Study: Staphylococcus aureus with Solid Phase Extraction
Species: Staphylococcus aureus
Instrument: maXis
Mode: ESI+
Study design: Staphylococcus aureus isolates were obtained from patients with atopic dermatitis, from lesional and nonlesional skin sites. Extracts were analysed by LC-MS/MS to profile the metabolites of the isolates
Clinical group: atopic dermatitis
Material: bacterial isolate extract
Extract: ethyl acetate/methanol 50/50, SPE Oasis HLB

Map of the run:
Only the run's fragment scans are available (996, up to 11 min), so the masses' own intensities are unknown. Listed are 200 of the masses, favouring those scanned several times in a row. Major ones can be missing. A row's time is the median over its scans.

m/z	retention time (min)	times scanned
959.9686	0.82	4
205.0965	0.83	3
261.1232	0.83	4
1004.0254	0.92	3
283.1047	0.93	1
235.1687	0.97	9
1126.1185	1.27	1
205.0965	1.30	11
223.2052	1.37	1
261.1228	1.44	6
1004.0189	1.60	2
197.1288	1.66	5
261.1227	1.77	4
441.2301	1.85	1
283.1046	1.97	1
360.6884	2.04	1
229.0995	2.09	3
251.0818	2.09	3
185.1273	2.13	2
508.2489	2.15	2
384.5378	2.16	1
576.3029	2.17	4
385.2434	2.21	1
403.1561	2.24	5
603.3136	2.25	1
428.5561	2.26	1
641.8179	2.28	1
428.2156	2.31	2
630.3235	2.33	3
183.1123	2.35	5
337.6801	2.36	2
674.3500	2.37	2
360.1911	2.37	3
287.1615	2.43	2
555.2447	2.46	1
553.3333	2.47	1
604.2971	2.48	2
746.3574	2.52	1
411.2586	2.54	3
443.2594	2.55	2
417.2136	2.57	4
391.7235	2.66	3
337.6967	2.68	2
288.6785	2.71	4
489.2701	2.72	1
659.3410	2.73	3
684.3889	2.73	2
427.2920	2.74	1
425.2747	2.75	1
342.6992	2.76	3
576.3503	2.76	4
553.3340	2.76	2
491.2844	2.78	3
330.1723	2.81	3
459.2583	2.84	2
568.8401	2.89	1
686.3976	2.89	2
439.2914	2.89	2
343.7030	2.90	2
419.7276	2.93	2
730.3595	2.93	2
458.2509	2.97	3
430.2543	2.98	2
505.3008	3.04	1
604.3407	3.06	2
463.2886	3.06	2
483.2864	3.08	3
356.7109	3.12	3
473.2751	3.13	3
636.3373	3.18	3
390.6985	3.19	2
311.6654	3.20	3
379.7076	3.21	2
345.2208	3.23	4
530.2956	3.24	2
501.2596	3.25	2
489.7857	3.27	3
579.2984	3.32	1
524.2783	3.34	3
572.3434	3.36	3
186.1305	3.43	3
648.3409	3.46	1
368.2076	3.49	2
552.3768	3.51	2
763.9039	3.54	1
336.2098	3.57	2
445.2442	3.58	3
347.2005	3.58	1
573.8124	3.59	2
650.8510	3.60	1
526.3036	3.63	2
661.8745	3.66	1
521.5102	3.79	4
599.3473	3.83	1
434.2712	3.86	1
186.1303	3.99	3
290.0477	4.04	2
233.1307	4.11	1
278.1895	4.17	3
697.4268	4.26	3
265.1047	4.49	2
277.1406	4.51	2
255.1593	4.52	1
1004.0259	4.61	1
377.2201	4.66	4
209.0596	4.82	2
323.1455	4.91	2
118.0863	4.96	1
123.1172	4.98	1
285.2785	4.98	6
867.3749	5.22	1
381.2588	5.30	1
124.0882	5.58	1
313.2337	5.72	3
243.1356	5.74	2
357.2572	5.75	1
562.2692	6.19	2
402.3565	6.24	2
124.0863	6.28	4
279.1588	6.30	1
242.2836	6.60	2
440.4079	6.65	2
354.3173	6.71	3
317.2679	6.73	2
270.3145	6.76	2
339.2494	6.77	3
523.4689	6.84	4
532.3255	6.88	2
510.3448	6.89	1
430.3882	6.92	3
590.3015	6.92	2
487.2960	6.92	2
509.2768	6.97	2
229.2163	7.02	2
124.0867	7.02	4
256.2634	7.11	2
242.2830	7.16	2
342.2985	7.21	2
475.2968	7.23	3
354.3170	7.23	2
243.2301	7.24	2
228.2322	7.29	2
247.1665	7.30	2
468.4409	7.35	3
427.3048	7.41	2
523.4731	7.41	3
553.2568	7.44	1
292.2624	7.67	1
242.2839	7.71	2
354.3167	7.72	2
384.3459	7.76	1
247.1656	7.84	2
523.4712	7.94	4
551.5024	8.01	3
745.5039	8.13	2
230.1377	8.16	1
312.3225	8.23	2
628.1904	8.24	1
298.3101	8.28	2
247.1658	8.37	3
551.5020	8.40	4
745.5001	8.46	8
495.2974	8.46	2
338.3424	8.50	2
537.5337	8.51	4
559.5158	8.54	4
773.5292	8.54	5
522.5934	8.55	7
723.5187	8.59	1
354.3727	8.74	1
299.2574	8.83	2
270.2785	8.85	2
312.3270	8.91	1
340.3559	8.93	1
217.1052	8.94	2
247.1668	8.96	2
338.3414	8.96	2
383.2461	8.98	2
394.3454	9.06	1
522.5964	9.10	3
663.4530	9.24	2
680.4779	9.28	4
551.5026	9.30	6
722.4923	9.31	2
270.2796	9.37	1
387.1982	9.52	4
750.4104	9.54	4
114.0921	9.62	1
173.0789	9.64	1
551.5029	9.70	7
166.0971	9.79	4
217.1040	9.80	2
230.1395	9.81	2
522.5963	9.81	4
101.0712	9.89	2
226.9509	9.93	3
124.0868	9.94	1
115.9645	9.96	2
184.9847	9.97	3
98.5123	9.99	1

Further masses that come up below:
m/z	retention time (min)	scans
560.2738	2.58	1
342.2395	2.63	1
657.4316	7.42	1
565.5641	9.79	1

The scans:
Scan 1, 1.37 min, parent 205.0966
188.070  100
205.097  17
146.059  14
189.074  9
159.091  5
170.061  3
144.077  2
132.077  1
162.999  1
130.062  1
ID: Level 2: Tryptophan | C11H12N2O2 | [M+H]+ | NC(Cc1c[nH]c2ccccc12)C(=O)O Could also be O=C(O)CNCc1c[nH]c2ccccc12. Compound class: Organoheterocyclic compounds / Indoles and derivatives.
Peak assignments:
  205.097 = precursor
  188.070 = C11H10NO2+ (NH3 lost)
  170.061 = C11H8NO+ (H2O + NH3 lost)
  159.091 = C10H11N2+ (CH2O2 lost)
  146.059 = C9H8NO+ (C2H5NO lost)

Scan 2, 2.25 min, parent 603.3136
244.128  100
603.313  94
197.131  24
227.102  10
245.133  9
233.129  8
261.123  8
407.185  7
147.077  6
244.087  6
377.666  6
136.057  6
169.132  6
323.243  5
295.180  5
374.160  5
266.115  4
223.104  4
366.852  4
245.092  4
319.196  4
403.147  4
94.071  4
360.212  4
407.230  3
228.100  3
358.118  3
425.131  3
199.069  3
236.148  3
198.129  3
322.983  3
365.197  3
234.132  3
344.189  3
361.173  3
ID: [M+H]+ of C29H42N6O8; probably CC(C)C(N)C(=O)N1CCCC1C(=O)NC(Cc1ccc(O)cc1)C(=O)N1CCCC1C(=O)NC(CCC(N)=O)C(=O)O or a near isomer. Likely class: Polypeptides.
Peak assignments:
  603.313 = precursor
  374.160 = C20H24NO6+
  295.180 = C19H23N2O+
  261.123 = C14H17N2O3+
  245.092 = C13H13N2O3+
  244.128 = C10H18N3O4+
  223.104 = C6H15N4O5+
  197.131 = C15H17+
  169.132 = C9H17N2O+
  147.077 = C5H11N2O3+

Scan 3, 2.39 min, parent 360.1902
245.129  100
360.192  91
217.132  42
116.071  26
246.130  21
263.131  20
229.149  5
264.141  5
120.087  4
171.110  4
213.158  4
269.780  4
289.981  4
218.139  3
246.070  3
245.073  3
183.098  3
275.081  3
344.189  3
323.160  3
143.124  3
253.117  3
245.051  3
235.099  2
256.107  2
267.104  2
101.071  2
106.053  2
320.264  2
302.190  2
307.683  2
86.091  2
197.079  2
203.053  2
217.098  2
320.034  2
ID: Tentatively Pro-Phe-Pro, O=C(NC(Cc1ccccc1)C(=O)N1CCCC1C(=O)O)C1CCCN1 or a related isomer (C19H25N3O4, [M+H]+). Likely class: Polypeptides.
Peak assignments:
  360.192 = precursor
  245.129 = C14H17N2O2+
  217.132 = C13H17N2O+
  171.110 = C8H15N2O2+
  116.071 = C5H10NO2+

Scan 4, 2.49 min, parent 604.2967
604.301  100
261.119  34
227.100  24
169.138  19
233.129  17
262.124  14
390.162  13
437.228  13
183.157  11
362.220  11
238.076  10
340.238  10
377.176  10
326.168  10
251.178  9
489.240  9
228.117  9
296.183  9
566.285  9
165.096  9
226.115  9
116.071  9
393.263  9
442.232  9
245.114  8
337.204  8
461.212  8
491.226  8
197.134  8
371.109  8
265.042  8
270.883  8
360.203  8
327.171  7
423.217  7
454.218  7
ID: Tentatively beta-casochemotide-1, CC(C)C(NC(=O)C1CCCN1C(=O)C(N)Cc1ccc(O)cc1)C(=O)NC(CCC(=O)O)C(=O)N1CCCC1C(=O)O or a related isomer (C29H41N5O9, [M+H]+). Likely class: Polypeptides. A better scan would help confirm this.
Peak assignments:
  604.301 = precursor
  566.285 = C26H40N5O9+ (C3H2 lost)
  340.238 = C21H30N3O+
  261.119 = C9H17N4O5+
  251.178 = C19H23+
  238.076 = C5H12N5O6+
  228.117 = C6H18N3O6+
  226.115 = C5H16N5O5+
  165.096 = C4H13N4O3+
  116.071 = C5H10NO2+

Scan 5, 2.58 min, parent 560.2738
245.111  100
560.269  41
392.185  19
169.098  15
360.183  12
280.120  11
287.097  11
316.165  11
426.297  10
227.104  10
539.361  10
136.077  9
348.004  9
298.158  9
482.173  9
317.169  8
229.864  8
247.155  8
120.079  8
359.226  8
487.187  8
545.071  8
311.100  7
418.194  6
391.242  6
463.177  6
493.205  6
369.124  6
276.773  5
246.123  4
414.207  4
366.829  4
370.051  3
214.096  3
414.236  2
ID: Tentatively CC(N)C(=O)N1CCCC1C(=O)NC(Cc1ccccc1)C(=O)N1CCCC1C(=O)NC(CCC(=O)O)C(=O)O or a related isomer (C27H37N5O8, [M+H]+). A better scan would help confirm this.
Peak assignments:
  560.269 = precursor
  493.205 = C26H29N4O6+
  463.177 = C21H27N4O8+ (C6H11N lost)
  392.185 = C24H26NO4+
  287.097 = C10H15N4O6+
  280.120 = C15H14N5O+
  245.111 = C10H17N2O5+
  169.098 = C8H13N2O2+
  136.077 = C8H10NO+
  120.079 = C8H10N+

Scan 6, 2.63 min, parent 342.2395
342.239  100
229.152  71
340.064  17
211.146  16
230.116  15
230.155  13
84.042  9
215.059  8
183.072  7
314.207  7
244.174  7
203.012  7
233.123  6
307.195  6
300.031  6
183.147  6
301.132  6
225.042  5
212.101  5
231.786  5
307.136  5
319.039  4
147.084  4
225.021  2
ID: Tentatively diprotin A, CCC(C)C(N)C(=O)N1CCCC1C(=O)NC(C(=O)O)C(C)CC or a related isomer (C17H31N3O4, [M+H]+).
Peak assignments:
  342.239 = precursor
  314.207 = C15H28N3O4+ (C2H4 lost)
  229.152 = C11H21N2O3+
  212.101 = C9H14N3O3+
  211.146 = C16H19+
  183.147 = C10H19N2O+
Candidates for C17H31N3O4 [M+H]+, with the chance of each:
  diprotin A, CCC(C)C(N)C(=O)N1CCCC1C(=O)NC(C(=O)O)C(C)CC (39%)
  none of these (61%)

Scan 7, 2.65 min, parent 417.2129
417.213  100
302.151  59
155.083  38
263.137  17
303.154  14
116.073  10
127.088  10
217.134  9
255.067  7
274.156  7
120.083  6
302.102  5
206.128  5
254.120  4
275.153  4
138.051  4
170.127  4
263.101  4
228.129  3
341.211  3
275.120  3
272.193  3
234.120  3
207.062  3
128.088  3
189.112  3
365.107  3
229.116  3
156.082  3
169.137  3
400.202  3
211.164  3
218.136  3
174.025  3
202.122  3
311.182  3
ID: Ion C21H29N4O5+, likely [M+H]+ of C21H28N4O5; structure open. Likely class: Polypeptides.
Peak assignments:
  417.213 = precursor
  302.102 = C16H16NO5+
  275.153 = C19H19N2+
  263.137 = C14H19N2O3+
  263.101 = C13H15N2O4+
  254.120 = C16H16NO2+
  229.116 = C10H17N2O4+
  217.134 = C13H17N2O+
  206.128 = C11H16N3O+
  202.122 = C13H16NO+
  170.127 = C8H16N3O+
  156.082 = C11H10N+
  127.088 = C6H11N2O+
Candidates for C21H28N4O5 [M+H]+, with the chance of each:
  NCC(=O)N1CCCC1C(=O)NC(Cc1ccccc1)C(=O)N1CCCC1C(=O)O (in silico) (16%)
  none of these (84%)

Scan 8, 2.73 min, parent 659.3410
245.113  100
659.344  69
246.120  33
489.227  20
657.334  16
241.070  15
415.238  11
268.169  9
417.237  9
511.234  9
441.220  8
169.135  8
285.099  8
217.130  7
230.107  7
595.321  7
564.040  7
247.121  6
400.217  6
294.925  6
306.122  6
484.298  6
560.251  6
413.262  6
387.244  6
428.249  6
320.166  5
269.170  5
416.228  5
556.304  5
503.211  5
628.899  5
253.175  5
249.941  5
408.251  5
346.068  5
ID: [M+H]+ of C32H46N6O9; probably CC(NC(=O)C(N)C(C)C)C(=O)N1CCCC1C(=O)NC(Cc1ccccc1)C(=O)N1CCCC1C(=O)NC(CCC(=O)O)C(=O)O or a near isomer. Likely class: Carboxylic acids and derivatives. A better scan would help confirm this.
Peak assignments:
  659.344 = precursor
  595.321 = C31H43N6O6+ (CH2O2 + H2O lost)
  560.251 = C30H34N5O6+
  556.304 = C30H42N3O7+
  268.169 = C18H22NO+
  246.120 = C8H16N5O4+

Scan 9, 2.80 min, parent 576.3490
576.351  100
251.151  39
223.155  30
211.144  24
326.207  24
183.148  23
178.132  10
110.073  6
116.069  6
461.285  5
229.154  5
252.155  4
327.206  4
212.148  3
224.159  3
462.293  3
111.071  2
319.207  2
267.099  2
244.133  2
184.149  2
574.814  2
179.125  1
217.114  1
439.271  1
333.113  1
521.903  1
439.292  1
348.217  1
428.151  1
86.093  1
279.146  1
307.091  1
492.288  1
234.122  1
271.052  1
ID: Ion C28H46N7O6+, likely [M+H]+ of C28H45N7O6; structure open. Likely class: Polypeptides.
Peak assignments:
  576.351 = precursor
  229.154 = C11H21N2O3+
  211.144 = C11H19N2O2+
  183.148 = C10H19N2O+
  178.132 = C10H16N3+
Candidates for C28H45N7O6 [M+H]+, with the chance of each:
  CC(C)CC(NC(=O)C1CCCN1C(=O)C(CC(C)C)NC(=O)C(N)Cc1cnc[nH]1)C(=O)N1CCCC1C(=O)O (13%)
  CCC(C)C(NC(=O)C1CCCN1C(=O)C(NC(=O)C(N)Cc1cnc[nH]1)C(C)CC)C(=O)N1CCCC1C(=O)O (in silico) (4%)
  CCC(C)C(NC(=O)C(N)Cc1cnc[nH]1)C(=O)N1CCCC1C(=O)NC(CC(C)C)C(=O)N1CCCC1C(=O)O (in silico) (3%)
  none of these (80%)

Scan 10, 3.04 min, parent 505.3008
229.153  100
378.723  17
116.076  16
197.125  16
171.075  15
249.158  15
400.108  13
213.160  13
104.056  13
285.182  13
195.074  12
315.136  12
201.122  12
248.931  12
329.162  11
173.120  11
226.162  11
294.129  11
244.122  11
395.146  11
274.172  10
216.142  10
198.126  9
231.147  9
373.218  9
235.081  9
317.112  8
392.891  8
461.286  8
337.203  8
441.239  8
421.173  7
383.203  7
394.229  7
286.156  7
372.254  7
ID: Tentatively CCC(C)C(NC(=O)C1CCCN1C(=O)C(NC(=O)C(N)Cc1ccc(O)cc1)C(C)CC)C(=O)O or a related isomer (C26H40N4O6, [M+H]+). A better scan would help confirm this.
Peak assignments:
  441.239 = C25H33N2O5+
  394.229 = C20H32N3O5+
  372.254 = C23H34NO3+
  329.162 = C17H21N4O3+
  317.112 = C16H17N2O5+
  315.136 = C17H19N2O4+
  286.156 = C16H20N3O2+
  274.172 = C12H24N3O4+
  249.158 = C14H21N2O2+
  235.081 = C10H11N4O3+
  229.153 = C11H21N2O3+
  213.160 = C11H21N2O2+
  201.122 = C9H17N2O3+
  198.126 = C14H16N+
  197.125 = C5H17N4O4+
  195.074 = C9H11N2O3+
  171.075 = C7H11N2O3+
Candidates for C26H40N4O6 [M+H]+, with the chance of each:
  CCC(C)C(NC(=O)C1CCCN1C(=O)C(NC(=O)C(N)Cc1ccc(O)cc1)C(C)CC)C(=O)O (34%)
  CCC(C)C(NC(=O)C1CCCN1C(=O)C(CC(C)C)NC(=O)C(N)Cc1ccc(O)cc1)C(=O)O (in silico) (3%)
  none of these (63%)

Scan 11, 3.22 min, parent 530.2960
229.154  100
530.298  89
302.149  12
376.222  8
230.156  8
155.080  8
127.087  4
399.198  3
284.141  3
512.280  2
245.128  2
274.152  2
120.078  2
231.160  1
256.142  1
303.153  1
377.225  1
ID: Tentatively CCC(C)C(NC(=O)C1CCCN1C(=O)CNC(=O)C1CCCN1C(=O)C(N)Cc1ccccc1)C(=O)O or a related isomer (C27H39N5O6, [M+H]+). Likely class: Polypeptides.
Peak assignments:
  530.298 = precursor
  302.149 = C16H20N3O3+
  229.154 = C11H21N2O3+
  155.080 = C7H11N2O2+
  127.087 = C6H11N2O+
Candidates for C27H39N5O6 [M+H]+, with the chance of each:
  CCC(C)C(NC(=O)C1CCCN1C(=O)CNC(=O)C1CCCN1C(=O)C(N)Cc1ccccc1)C(=O)O (36%)
  CC(C)CC(NC(=O)C1CCCN1C(=O)CNC(=O)C1CCCN1C(=O)C(N)Cc1ccccc1)C(=O)O (in silico) (8%)
  CCC(C)C(NC(=O)C1CCCN1C(=O)C(Cc1ccccc1)NC(=O)C1CCCN1C(=O)CN)C(=O)O (4%)
  none of these (52%)

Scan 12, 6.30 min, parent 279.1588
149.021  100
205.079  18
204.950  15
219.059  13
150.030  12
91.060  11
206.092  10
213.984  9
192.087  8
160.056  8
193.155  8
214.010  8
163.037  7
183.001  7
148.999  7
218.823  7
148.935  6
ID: Tentatively Dibutyl phthalate, CCCCOC(=O)c1ccccc1C(=O)OCCCC or a related isomer (C16H22O4, [M+H]+). Likely class: Benzene and substituted derivatives.
Peak assignments:
  163.037 = C9H7O3+
  149.021 = C8H5O3+
Candidates for C16H22O4 [M+H]+, with the chance of each:
  Dibutyl phthalate, CCCCOC(=O)c1ccccc1C(=O)OCCCC (43%)
  Butyl isobutyl phthalate, CCCCOC(=O)c1ccccc1C(=O)OCC(C)C (10%)
  Diisobutyl phthalate, CC(C)COC(=O)c1ccccc1C(=O)OCC(C)C (3%)
  none of these (44%)

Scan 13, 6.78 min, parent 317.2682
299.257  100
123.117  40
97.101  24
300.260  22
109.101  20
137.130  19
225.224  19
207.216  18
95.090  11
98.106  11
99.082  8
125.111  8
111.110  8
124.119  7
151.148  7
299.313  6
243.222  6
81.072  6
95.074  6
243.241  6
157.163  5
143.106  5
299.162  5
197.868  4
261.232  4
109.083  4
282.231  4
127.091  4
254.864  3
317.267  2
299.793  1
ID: Probably MG 15:0, C18H36O4, as [M+H]+.
Peak assignments:
  317.267 = precursor
  299.257 = C18H35O3+ (H2O lost)
  151.148 = C11H19+
  143.106 = C8H15O2+
  137.130 = C10H17+
  123.117 = C9H15+
  109.101 = C8H13+
  97.101 = C7H13+

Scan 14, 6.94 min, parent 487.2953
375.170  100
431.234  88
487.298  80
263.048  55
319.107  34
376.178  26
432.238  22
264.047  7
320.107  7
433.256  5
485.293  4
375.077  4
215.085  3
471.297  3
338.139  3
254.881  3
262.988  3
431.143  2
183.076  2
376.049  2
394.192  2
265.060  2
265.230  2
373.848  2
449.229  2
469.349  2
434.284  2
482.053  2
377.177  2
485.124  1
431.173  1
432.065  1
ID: Tentatively CC(C)(C)c1cc2c(c(C(C)(C)C)c1)OP(=O)(O)Oc1c(cc(C(C)(C)C)cc1C(C)(C)C)C2 (C29H43O4P, [M+H]+). Likely class: Organic phosphoric acids and derivatives.
Peak assignments:
  487.298 = precursor
  431.234 = C25H36O4P+ (C4H8 lost)
  375.170 = C21H28O4P+
  319.107 = C17H20O4P+
Candidates for C29H43O4P [M+H]+, with the chance of each:
  CC(C)(C)c1cc2c(c(C(C)(C)C)c1)OP(=O)(O)Oc1c(cc(C(C)(C)C)cc1C(C)(C)C)C2 (56%)
  COP1(=O)Oc2c(cc(C(C)(C)C)cc2C(C)(C)C)-c2cc(C(C)(C)C)cc(C(C)(C)C)c2O1 (3%)
  CC(C)(C)c1cc(C(C)(C)C)c2cc1Cc1cc(c(C(C)(C)C)cc1C(C)(C)C)OP(=O)(O)O2 (3%)
  none of these (38%)

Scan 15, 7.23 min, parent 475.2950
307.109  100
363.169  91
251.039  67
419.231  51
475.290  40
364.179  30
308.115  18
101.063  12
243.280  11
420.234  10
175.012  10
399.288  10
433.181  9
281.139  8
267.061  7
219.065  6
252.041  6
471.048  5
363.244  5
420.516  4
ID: Ion C28H44O4P+, likely [M+H]+ of C28H43O4P; structure open. Likely class: Organic phosphoric acids and derivatives.
Peak assignments:
  475.290 = precursor
  419.231 = C24H36O4P+ (C4H8 lost)
  363.169 = C20H28O4P+
  307.109 = C16H20O4P+

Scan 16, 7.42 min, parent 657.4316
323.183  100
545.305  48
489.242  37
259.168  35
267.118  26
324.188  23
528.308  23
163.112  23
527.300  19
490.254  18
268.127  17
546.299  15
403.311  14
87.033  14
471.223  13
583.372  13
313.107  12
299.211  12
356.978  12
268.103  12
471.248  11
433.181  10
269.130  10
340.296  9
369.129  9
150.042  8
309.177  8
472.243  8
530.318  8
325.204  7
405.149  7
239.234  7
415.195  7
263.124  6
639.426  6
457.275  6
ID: Tentatively CC(C)(C)c1cc(CCC(=O)OCC(CO)(CO)COC(=O)CCc2cc(C(C)(C)C)c(O)c(C(C)(C)C)c2)cc(C(C)(C)C)c1O (C39H60O8, [M+H]+). Likely class: Benzene and substituted derivatives. A better scan would help confirm this.
Peak assignments:
  639.426 = C39H59O7+ (H2O lost)
  545.305 = C31H45O8+
  527.300 = C31H43O7+
  489.242 = C27H37O8+
  457.275 = C24H41O8+
  433.181 = C23H29O8+
  405.149 = C21H25O8+
  323.183 = C18H27O5+
  313.107 = C18H17O5+
  269.130 = C21H17+
  267.118 = C21H15+
  263.124 = C15H19O4+
  259.168 = C17H23O2+
  239.234 = C16H31O+
  163.112 = C11H15O+
Candidates for C39H60O8 [M+H]+, with the chance of each:
  CC(C)(C)c1cc(CCC(=O)OCC(CO)(CO)COC(=O)CCc2cc(C(C)(C)C)c(O)c(C(C)(C)C)c2)cc(C(C)(C)C)c1O (52%)
  CC(C)(C)c1cc(CCC(=O)OCC(C)(COC(=O)CCc2cc(C(C)(C)C)c(O)c(C(C)(C)C)c2)C(O)O)cc(C(C)(C)C)c1O (3%)
  none of these (45%)

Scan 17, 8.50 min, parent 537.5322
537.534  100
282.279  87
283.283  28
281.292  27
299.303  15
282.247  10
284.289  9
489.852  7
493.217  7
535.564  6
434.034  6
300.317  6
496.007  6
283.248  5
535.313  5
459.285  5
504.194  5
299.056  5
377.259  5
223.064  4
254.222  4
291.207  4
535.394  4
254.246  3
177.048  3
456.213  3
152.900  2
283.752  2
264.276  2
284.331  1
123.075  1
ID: Tentatively N-[2-(hexadecanoylamino)ethyl]hexadecanamide, CCCCCCCCCCCCCCCC(=O)NCCNC(=O)CCCCCCCCCCCCCCC or a related isomer (C34H68N2O2, [M+H]+). A better scan would help confirm this.
Peak assignments:
  537.534 = precursor
  299.303 = C18H39N2O+
  282.279 = C18H36NO+
  281.292 = C18H37N2+

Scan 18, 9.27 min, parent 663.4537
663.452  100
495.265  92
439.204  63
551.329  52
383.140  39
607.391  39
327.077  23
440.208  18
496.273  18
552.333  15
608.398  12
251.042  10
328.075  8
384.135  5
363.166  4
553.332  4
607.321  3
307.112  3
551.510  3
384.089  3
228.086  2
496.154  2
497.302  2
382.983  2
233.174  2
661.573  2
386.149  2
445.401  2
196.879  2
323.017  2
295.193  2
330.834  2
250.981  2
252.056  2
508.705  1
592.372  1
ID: Neutral formula C42H63O4P ([M+H]+); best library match Tris(2,4-di-tert-butylphenyl)phosphate, SMILES CC(C)(C)c1ccc(OP(=O)(Oc2ccc(C(C)(C)C)cc2C(C)(C)C)Oc2ccc(C(C)(C)C)cc2C(C)(C)C)c(C(C)(C)C)c1. (Organic acids and derivatives > Organic phosphoric acids and derivatives).
Peak assignments:
  663.452 = precursor
  607.391 = C38H56O4P+ (C4H8 lost)
  551.329 = C34H48O4P+
  495.265 = C30H40O4P+
  439.204 = C26H32O4P+
  383.140 = C22H24O4P+

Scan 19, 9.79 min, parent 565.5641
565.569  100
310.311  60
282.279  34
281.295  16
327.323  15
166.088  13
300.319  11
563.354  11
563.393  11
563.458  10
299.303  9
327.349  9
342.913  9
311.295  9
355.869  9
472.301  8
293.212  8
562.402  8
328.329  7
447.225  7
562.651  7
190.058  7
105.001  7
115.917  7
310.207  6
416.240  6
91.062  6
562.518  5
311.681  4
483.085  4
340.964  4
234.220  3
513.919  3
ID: [M+H]+ of C36H72N2O2; probably N-[2-(hexadecanoylamino)ethyl]octadecanamide, CCCCCCCCCCCCCCCCCC(=O)NCCNC(=O)CCCCCCCCCCCCCCC or a near isomer. Likely class: Fatty Acyls. A better scan would help confirm this.
Peak assignments:
  565.569 = precursor
  327.323 = C21H43O2+
  311.295 = C20H39O2+
  310.311 = C20H40NO+
  299.303 = C18H39N2O+
  282.279 = C18H36NO+
  281.295 = C18H37N2+
  234.220 = C16H28N+

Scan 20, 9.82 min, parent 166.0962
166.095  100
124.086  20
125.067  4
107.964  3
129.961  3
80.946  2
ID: Ion C8H12N3O+, likely [M+H]+ of C8H11N3O; structure open. A better scan would help confirm this.
Peak assignments:
  166.095 = precursor
  124.086 = C6H10N3+ (C2H2O lost)

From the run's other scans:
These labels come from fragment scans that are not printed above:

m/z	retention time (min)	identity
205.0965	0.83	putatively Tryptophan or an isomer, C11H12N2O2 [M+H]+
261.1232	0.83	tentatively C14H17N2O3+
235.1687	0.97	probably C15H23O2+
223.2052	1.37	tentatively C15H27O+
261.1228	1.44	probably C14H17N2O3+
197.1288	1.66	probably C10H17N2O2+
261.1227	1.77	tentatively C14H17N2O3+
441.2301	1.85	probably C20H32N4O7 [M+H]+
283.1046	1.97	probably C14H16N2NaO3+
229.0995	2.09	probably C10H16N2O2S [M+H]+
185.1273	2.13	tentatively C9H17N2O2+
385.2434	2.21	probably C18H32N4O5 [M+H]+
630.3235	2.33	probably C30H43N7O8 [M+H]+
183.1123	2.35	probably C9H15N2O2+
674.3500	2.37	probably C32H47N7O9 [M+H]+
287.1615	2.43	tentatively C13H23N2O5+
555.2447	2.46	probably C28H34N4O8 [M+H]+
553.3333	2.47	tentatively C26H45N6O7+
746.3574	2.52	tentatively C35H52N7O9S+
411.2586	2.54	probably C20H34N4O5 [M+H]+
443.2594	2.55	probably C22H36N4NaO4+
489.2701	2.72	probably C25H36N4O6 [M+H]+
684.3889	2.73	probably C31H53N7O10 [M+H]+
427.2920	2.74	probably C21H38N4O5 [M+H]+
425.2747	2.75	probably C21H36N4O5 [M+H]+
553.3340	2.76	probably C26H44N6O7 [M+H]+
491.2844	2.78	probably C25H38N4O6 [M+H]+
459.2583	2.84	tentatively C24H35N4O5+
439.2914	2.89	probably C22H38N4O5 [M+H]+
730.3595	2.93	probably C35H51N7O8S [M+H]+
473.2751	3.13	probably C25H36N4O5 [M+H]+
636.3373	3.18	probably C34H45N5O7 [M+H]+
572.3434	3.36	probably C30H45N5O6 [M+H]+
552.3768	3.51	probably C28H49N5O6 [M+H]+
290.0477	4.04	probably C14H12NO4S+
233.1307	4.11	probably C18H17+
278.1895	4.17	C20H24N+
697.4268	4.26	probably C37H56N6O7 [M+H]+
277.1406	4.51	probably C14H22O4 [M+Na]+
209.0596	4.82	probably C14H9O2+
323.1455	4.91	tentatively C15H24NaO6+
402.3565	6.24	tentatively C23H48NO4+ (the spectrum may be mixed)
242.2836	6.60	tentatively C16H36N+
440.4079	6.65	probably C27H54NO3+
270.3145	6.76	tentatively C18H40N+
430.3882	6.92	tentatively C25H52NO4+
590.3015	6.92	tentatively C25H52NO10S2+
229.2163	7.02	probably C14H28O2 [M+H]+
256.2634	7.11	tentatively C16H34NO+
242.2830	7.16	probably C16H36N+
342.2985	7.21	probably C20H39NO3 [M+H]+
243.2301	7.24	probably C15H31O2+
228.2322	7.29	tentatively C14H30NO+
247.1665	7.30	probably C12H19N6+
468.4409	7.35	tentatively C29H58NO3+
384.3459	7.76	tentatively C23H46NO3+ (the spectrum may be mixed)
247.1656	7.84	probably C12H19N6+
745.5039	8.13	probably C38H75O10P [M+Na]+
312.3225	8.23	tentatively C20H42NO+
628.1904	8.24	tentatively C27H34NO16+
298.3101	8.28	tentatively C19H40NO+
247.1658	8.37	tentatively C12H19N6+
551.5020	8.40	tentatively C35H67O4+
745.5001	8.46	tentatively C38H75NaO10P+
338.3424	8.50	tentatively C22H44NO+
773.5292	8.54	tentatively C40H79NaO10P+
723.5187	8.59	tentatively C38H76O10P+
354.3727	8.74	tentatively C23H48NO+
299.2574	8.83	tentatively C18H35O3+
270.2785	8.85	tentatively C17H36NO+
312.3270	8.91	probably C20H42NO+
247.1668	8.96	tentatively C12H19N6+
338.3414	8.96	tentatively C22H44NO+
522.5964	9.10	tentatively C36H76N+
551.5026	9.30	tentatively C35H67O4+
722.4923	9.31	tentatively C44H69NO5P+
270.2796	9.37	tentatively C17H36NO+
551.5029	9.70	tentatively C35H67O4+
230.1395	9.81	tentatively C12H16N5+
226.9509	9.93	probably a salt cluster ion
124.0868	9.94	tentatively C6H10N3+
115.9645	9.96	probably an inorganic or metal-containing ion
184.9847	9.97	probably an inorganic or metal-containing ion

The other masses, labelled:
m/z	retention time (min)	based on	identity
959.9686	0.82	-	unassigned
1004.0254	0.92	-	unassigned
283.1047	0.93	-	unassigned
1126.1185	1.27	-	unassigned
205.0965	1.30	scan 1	putatively Tryptophan or an isomer, C11H12N2O2 [M+H]+
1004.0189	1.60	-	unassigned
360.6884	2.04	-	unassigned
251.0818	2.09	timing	probably [M+Na]+ of the molecule that gives 229.0995 (C10H16N2O2S)
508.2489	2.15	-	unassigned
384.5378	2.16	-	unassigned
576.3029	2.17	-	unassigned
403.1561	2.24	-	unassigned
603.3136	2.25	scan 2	likely CC(C)C(N)C(=O)N1CCCC1C(=O)NC(Cc1ccc(O)cc1)C(=O)N1CCCC1C(=O)NC(CCC(N)=O)C(=O)O or an isomer, C29H42N6O8 [M+H]+
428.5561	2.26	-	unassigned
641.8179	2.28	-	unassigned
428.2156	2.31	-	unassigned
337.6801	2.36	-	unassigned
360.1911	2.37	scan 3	tentatively Pro-Phe-Pro or an isomer, C19H25N3O4 [M+H]+
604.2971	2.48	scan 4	tentatively beta-casochemotide-1 or an isomer, C29H41N5O9 [M+H]+
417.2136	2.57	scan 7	probably C21H28N4O5 [M+H]+
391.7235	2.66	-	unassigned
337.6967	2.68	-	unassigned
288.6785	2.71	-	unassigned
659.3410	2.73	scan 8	likely CC(NC(=O)C(N)C(C)C)C(=O)N1CCCC1C(=O)NC(Cc1ccccc1)C(=O)N1CCCC1C(=O)NC(CCC(=O)O)C(=O)O or an isomer, C32H46N6O9 [M+H]+
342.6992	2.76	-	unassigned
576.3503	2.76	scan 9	probably C28H45N7O6 [M+H]+
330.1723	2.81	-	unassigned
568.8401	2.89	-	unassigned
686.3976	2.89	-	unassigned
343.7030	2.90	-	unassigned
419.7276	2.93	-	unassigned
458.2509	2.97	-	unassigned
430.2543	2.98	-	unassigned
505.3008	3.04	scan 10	tentatively CCC(C)C(NC(=O)C1CCCN1C(=O)C(NC(=O)C(N)Cc1ccc(O)cc1)C(C)CC)C(=O)O or an isomer, C26H40N4O6 [M+H]+
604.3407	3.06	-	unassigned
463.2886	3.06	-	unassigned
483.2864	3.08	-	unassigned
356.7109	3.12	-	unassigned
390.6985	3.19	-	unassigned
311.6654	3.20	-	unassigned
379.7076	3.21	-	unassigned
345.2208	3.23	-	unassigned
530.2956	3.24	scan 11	tentatively CCC(C)C(NC(=O)C1CCCN1C(=O)CNC(=O)C1CCCN1C(=O)C(N)Cc1ccccc1)C(=O)O or an isomer, C27H39N5O6 [M+H]+
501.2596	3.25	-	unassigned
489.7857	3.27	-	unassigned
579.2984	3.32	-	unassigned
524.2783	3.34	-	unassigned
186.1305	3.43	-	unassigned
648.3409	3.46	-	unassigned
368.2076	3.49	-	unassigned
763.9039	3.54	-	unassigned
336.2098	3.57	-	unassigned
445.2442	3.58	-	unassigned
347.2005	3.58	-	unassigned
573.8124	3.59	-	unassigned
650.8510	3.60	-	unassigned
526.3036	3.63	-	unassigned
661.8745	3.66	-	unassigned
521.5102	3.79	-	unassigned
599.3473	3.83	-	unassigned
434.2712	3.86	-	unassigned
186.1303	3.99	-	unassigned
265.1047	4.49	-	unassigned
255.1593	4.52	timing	probably [M+H]+ of the molecule that gives 277.1406 (C14H22O4)
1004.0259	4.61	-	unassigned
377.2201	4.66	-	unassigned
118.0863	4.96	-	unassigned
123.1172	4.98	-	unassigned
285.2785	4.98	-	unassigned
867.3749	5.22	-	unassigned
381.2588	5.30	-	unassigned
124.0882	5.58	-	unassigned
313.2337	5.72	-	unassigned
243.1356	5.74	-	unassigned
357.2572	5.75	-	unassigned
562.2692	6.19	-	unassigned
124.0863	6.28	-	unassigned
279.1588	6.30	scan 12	tentatively Dibutyl phthalate or an isomer, C16H22O4 [M+H]+, usually a lab contaminant
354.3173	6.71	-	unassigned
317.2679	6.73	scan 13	likely MG 15:0, C18H36O4 [M+H]+
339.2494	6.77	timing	probably [M+Na]+ of the molecule that gives 317.2679 (likely MG 15:0)
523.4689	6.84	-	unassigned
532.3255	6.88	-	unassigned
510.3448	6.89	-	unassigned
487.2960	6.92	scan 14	tentatively CC(C)(C)c1cc2c(c(C(C)(C)C)c1)OP(=O)(O)Oc1c(cc(C(C)(C)C)cc1C(C)(C)C)C2, C29H43O4P [M+H]+, usually a lab contaminant
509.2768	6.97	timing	probably [M+Na]+ of the molecule that gives 487.2960 (C29H43O4P), usually a lab contaminant
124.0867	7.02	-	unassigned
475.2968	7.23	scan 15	probably C28H43O4P [M+H]+
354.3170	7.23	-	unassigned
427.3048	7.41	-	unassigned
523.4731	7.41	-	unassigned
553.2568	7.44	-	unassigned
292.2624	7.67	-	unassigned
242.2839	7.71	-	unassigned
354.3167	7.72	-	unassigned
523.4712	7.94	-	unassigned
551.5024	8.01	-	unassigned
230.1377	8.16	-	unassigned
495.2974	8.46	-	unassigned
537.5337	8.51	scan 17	tentatively N-[2-(hexadecanoylamino)ethyl]hexadecanamide or an isomer, C34H68N2O2 [M+H]+, usually a lab contaminant
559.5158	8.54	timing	probably [M+Na]+ of the molecule that gives 537.5337 (tentatively N-[2-(hexadecanoylamino)ethyl]hexadecanamide or an isomer), usually a lab contaminant
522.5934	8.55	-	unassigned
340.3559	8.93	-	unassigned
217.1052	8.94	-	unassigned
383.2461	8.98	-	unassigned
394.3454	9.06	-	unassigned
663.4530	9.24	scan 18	putatively Tris(2,4-di-tert-butylphenyl)phosphate, C42H63O4P [M+H]+, usually a lab contaminant
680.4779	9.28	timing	probably [M+NH4]+ of the molecule that gives 663.4530 (putatively Tris(2,4-di-tert-butylphenyl)phosphate), usually a lab contaminant
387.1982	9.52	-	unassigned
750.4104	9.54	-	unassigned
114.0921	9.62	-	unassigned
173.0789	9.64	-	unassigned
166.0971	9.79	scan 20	probably C8H11N3O [M+H]+
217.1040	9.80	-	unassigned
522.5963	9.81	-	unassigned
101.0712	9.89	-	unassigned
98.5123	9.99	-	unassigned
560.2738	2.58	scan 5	tentatively CC(N)C(=O)N1CCCC1C(=O)NC(Cc1ccccc1)C(=O)N1CCCC1C(=O)NC(CCC(=O)O)C(=O)O or an isomer, C27H37N5O8 [M+H]+
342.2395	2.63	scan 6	tentatively diprotin A or an isomer, C17H31N3O4 [M+H]+
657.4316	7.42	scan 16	tentatively CC(C)(C)c1cc(CCC(=O)OCC(CO)(CO)COC(=O)CCc2cc(C(C)(C)C)c(O)c(C(C)(C)C)c2)cc(C(C)(C)C)c1O, C39H60O8 [M+H]+, usually a lab contaminant
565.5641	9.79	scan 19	likely N-[2-(hexadecanoylamino)ethyl]octadecanamide or an isomer, C36H72N2O2 [M+H]+, usually a lab contaminant

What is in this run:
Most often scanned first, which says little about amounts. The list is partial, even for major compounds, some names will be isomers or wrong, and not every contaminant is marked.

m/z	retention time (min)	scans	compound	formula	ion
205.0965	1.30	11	putatively Tryptophan or an isomer	C11H12N2O2	[M+H]+
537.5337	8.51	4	tentatively N-[2-(hexadecanoylamino)ethyl]hexadecanamide or an isomer, usually a lab contaminant	C34H68N2O2	[M+H]+
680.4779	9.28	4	putatively Tris(2,4-di-tert-butylphenyl)phosphate, usually a lab contaminant	C42H63O4P	probably [M+NH4]+
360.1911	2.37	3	tentatively Pro-Phe-Pro or an isomer	C19H25N3O4	[M+H]+
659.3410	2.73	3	likely CC(NC(=O)C(N)C(C)C)C(=O)N1CCCC1C(=O)NC(Cc1ccccc1)C(=O)N1CCCC1C(=O)NC(CCC(=O)O)C(=O)O or an isomer	C32H46N6O9	[M+H]+
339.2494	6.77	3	likely MG 15:0	C18H36O4	probably [M+Na]+
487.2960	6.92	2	tentatively CC(C)(C)c1cc2c(c(C(C)(C)C)c1)OP(=O)(O)Oc1c(cc(C(C)(C)C)cc1C(C)(C)C)C2, usually a lab contaminant	C29H43O4P	[M+H]+
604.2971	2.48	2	tentatively beta-casochemotide-1 or an isomer	C29H41N5O9	[M+H]+
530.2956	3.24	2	tentatively CCC(C)C(NC(=O)C1CCCN1C(=O)CNC(=O)C1CCCN1C(=O)C(N)Cc1ccccc1)C(=O)O or an isomer	C27H39N5O6	[M+H]+
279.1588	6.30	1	tentatively Dibutyl phthalate or an isomer, usually a lab contaminant	C16H22O4	[M+H]+
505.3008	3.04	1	tentatively CCC(C)C(NC(=O)C1CCCN1C(=O)C(NC(=O)C(N)Cc1ccc(O)cc1)C(C)CC)C(=O)O or an isomer	C26H40N4O6	[M+H]+
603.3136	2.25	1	likely CC(C)C(N)C(=O)N1CCCC1C(=O)NC(Cc1ccc(O)cc1)C(=O)N1CCCC1C(=O)NC(CCC(N)=O)C(=O)O or an isomer	C29H42N6O8	[M+H]+
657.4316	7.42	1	tentatively CC(C)(C)c1cc(CCC(=O)OCC(CO)(CO)COC(=O)CCc2cc(C(C)(C)C)c(O)c(C(C)(C)C)c2)cc(C(C)(C)C)c1O, usually a lab contaminant	C39H60O8	[M+H]+
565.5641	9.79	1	likely N-[2-(hexadecanoylamino)ethyl]octadecanamide or an isomer, usually a lab contaminant	C36H72N2O2	[M+H]+
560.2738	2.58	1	tentatively CC(N)C(=O)N1CCCC1C(=O)NC(Cc1ccccc1)C(=O)N1CCCC1C(=O)NC(CCC(=O)O)C(=O)O or an isomer	C27H37N5O8	[M+H]+
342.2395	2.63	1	tentatively diprotin A or an isomer	C17H31N3O4	[M+H]+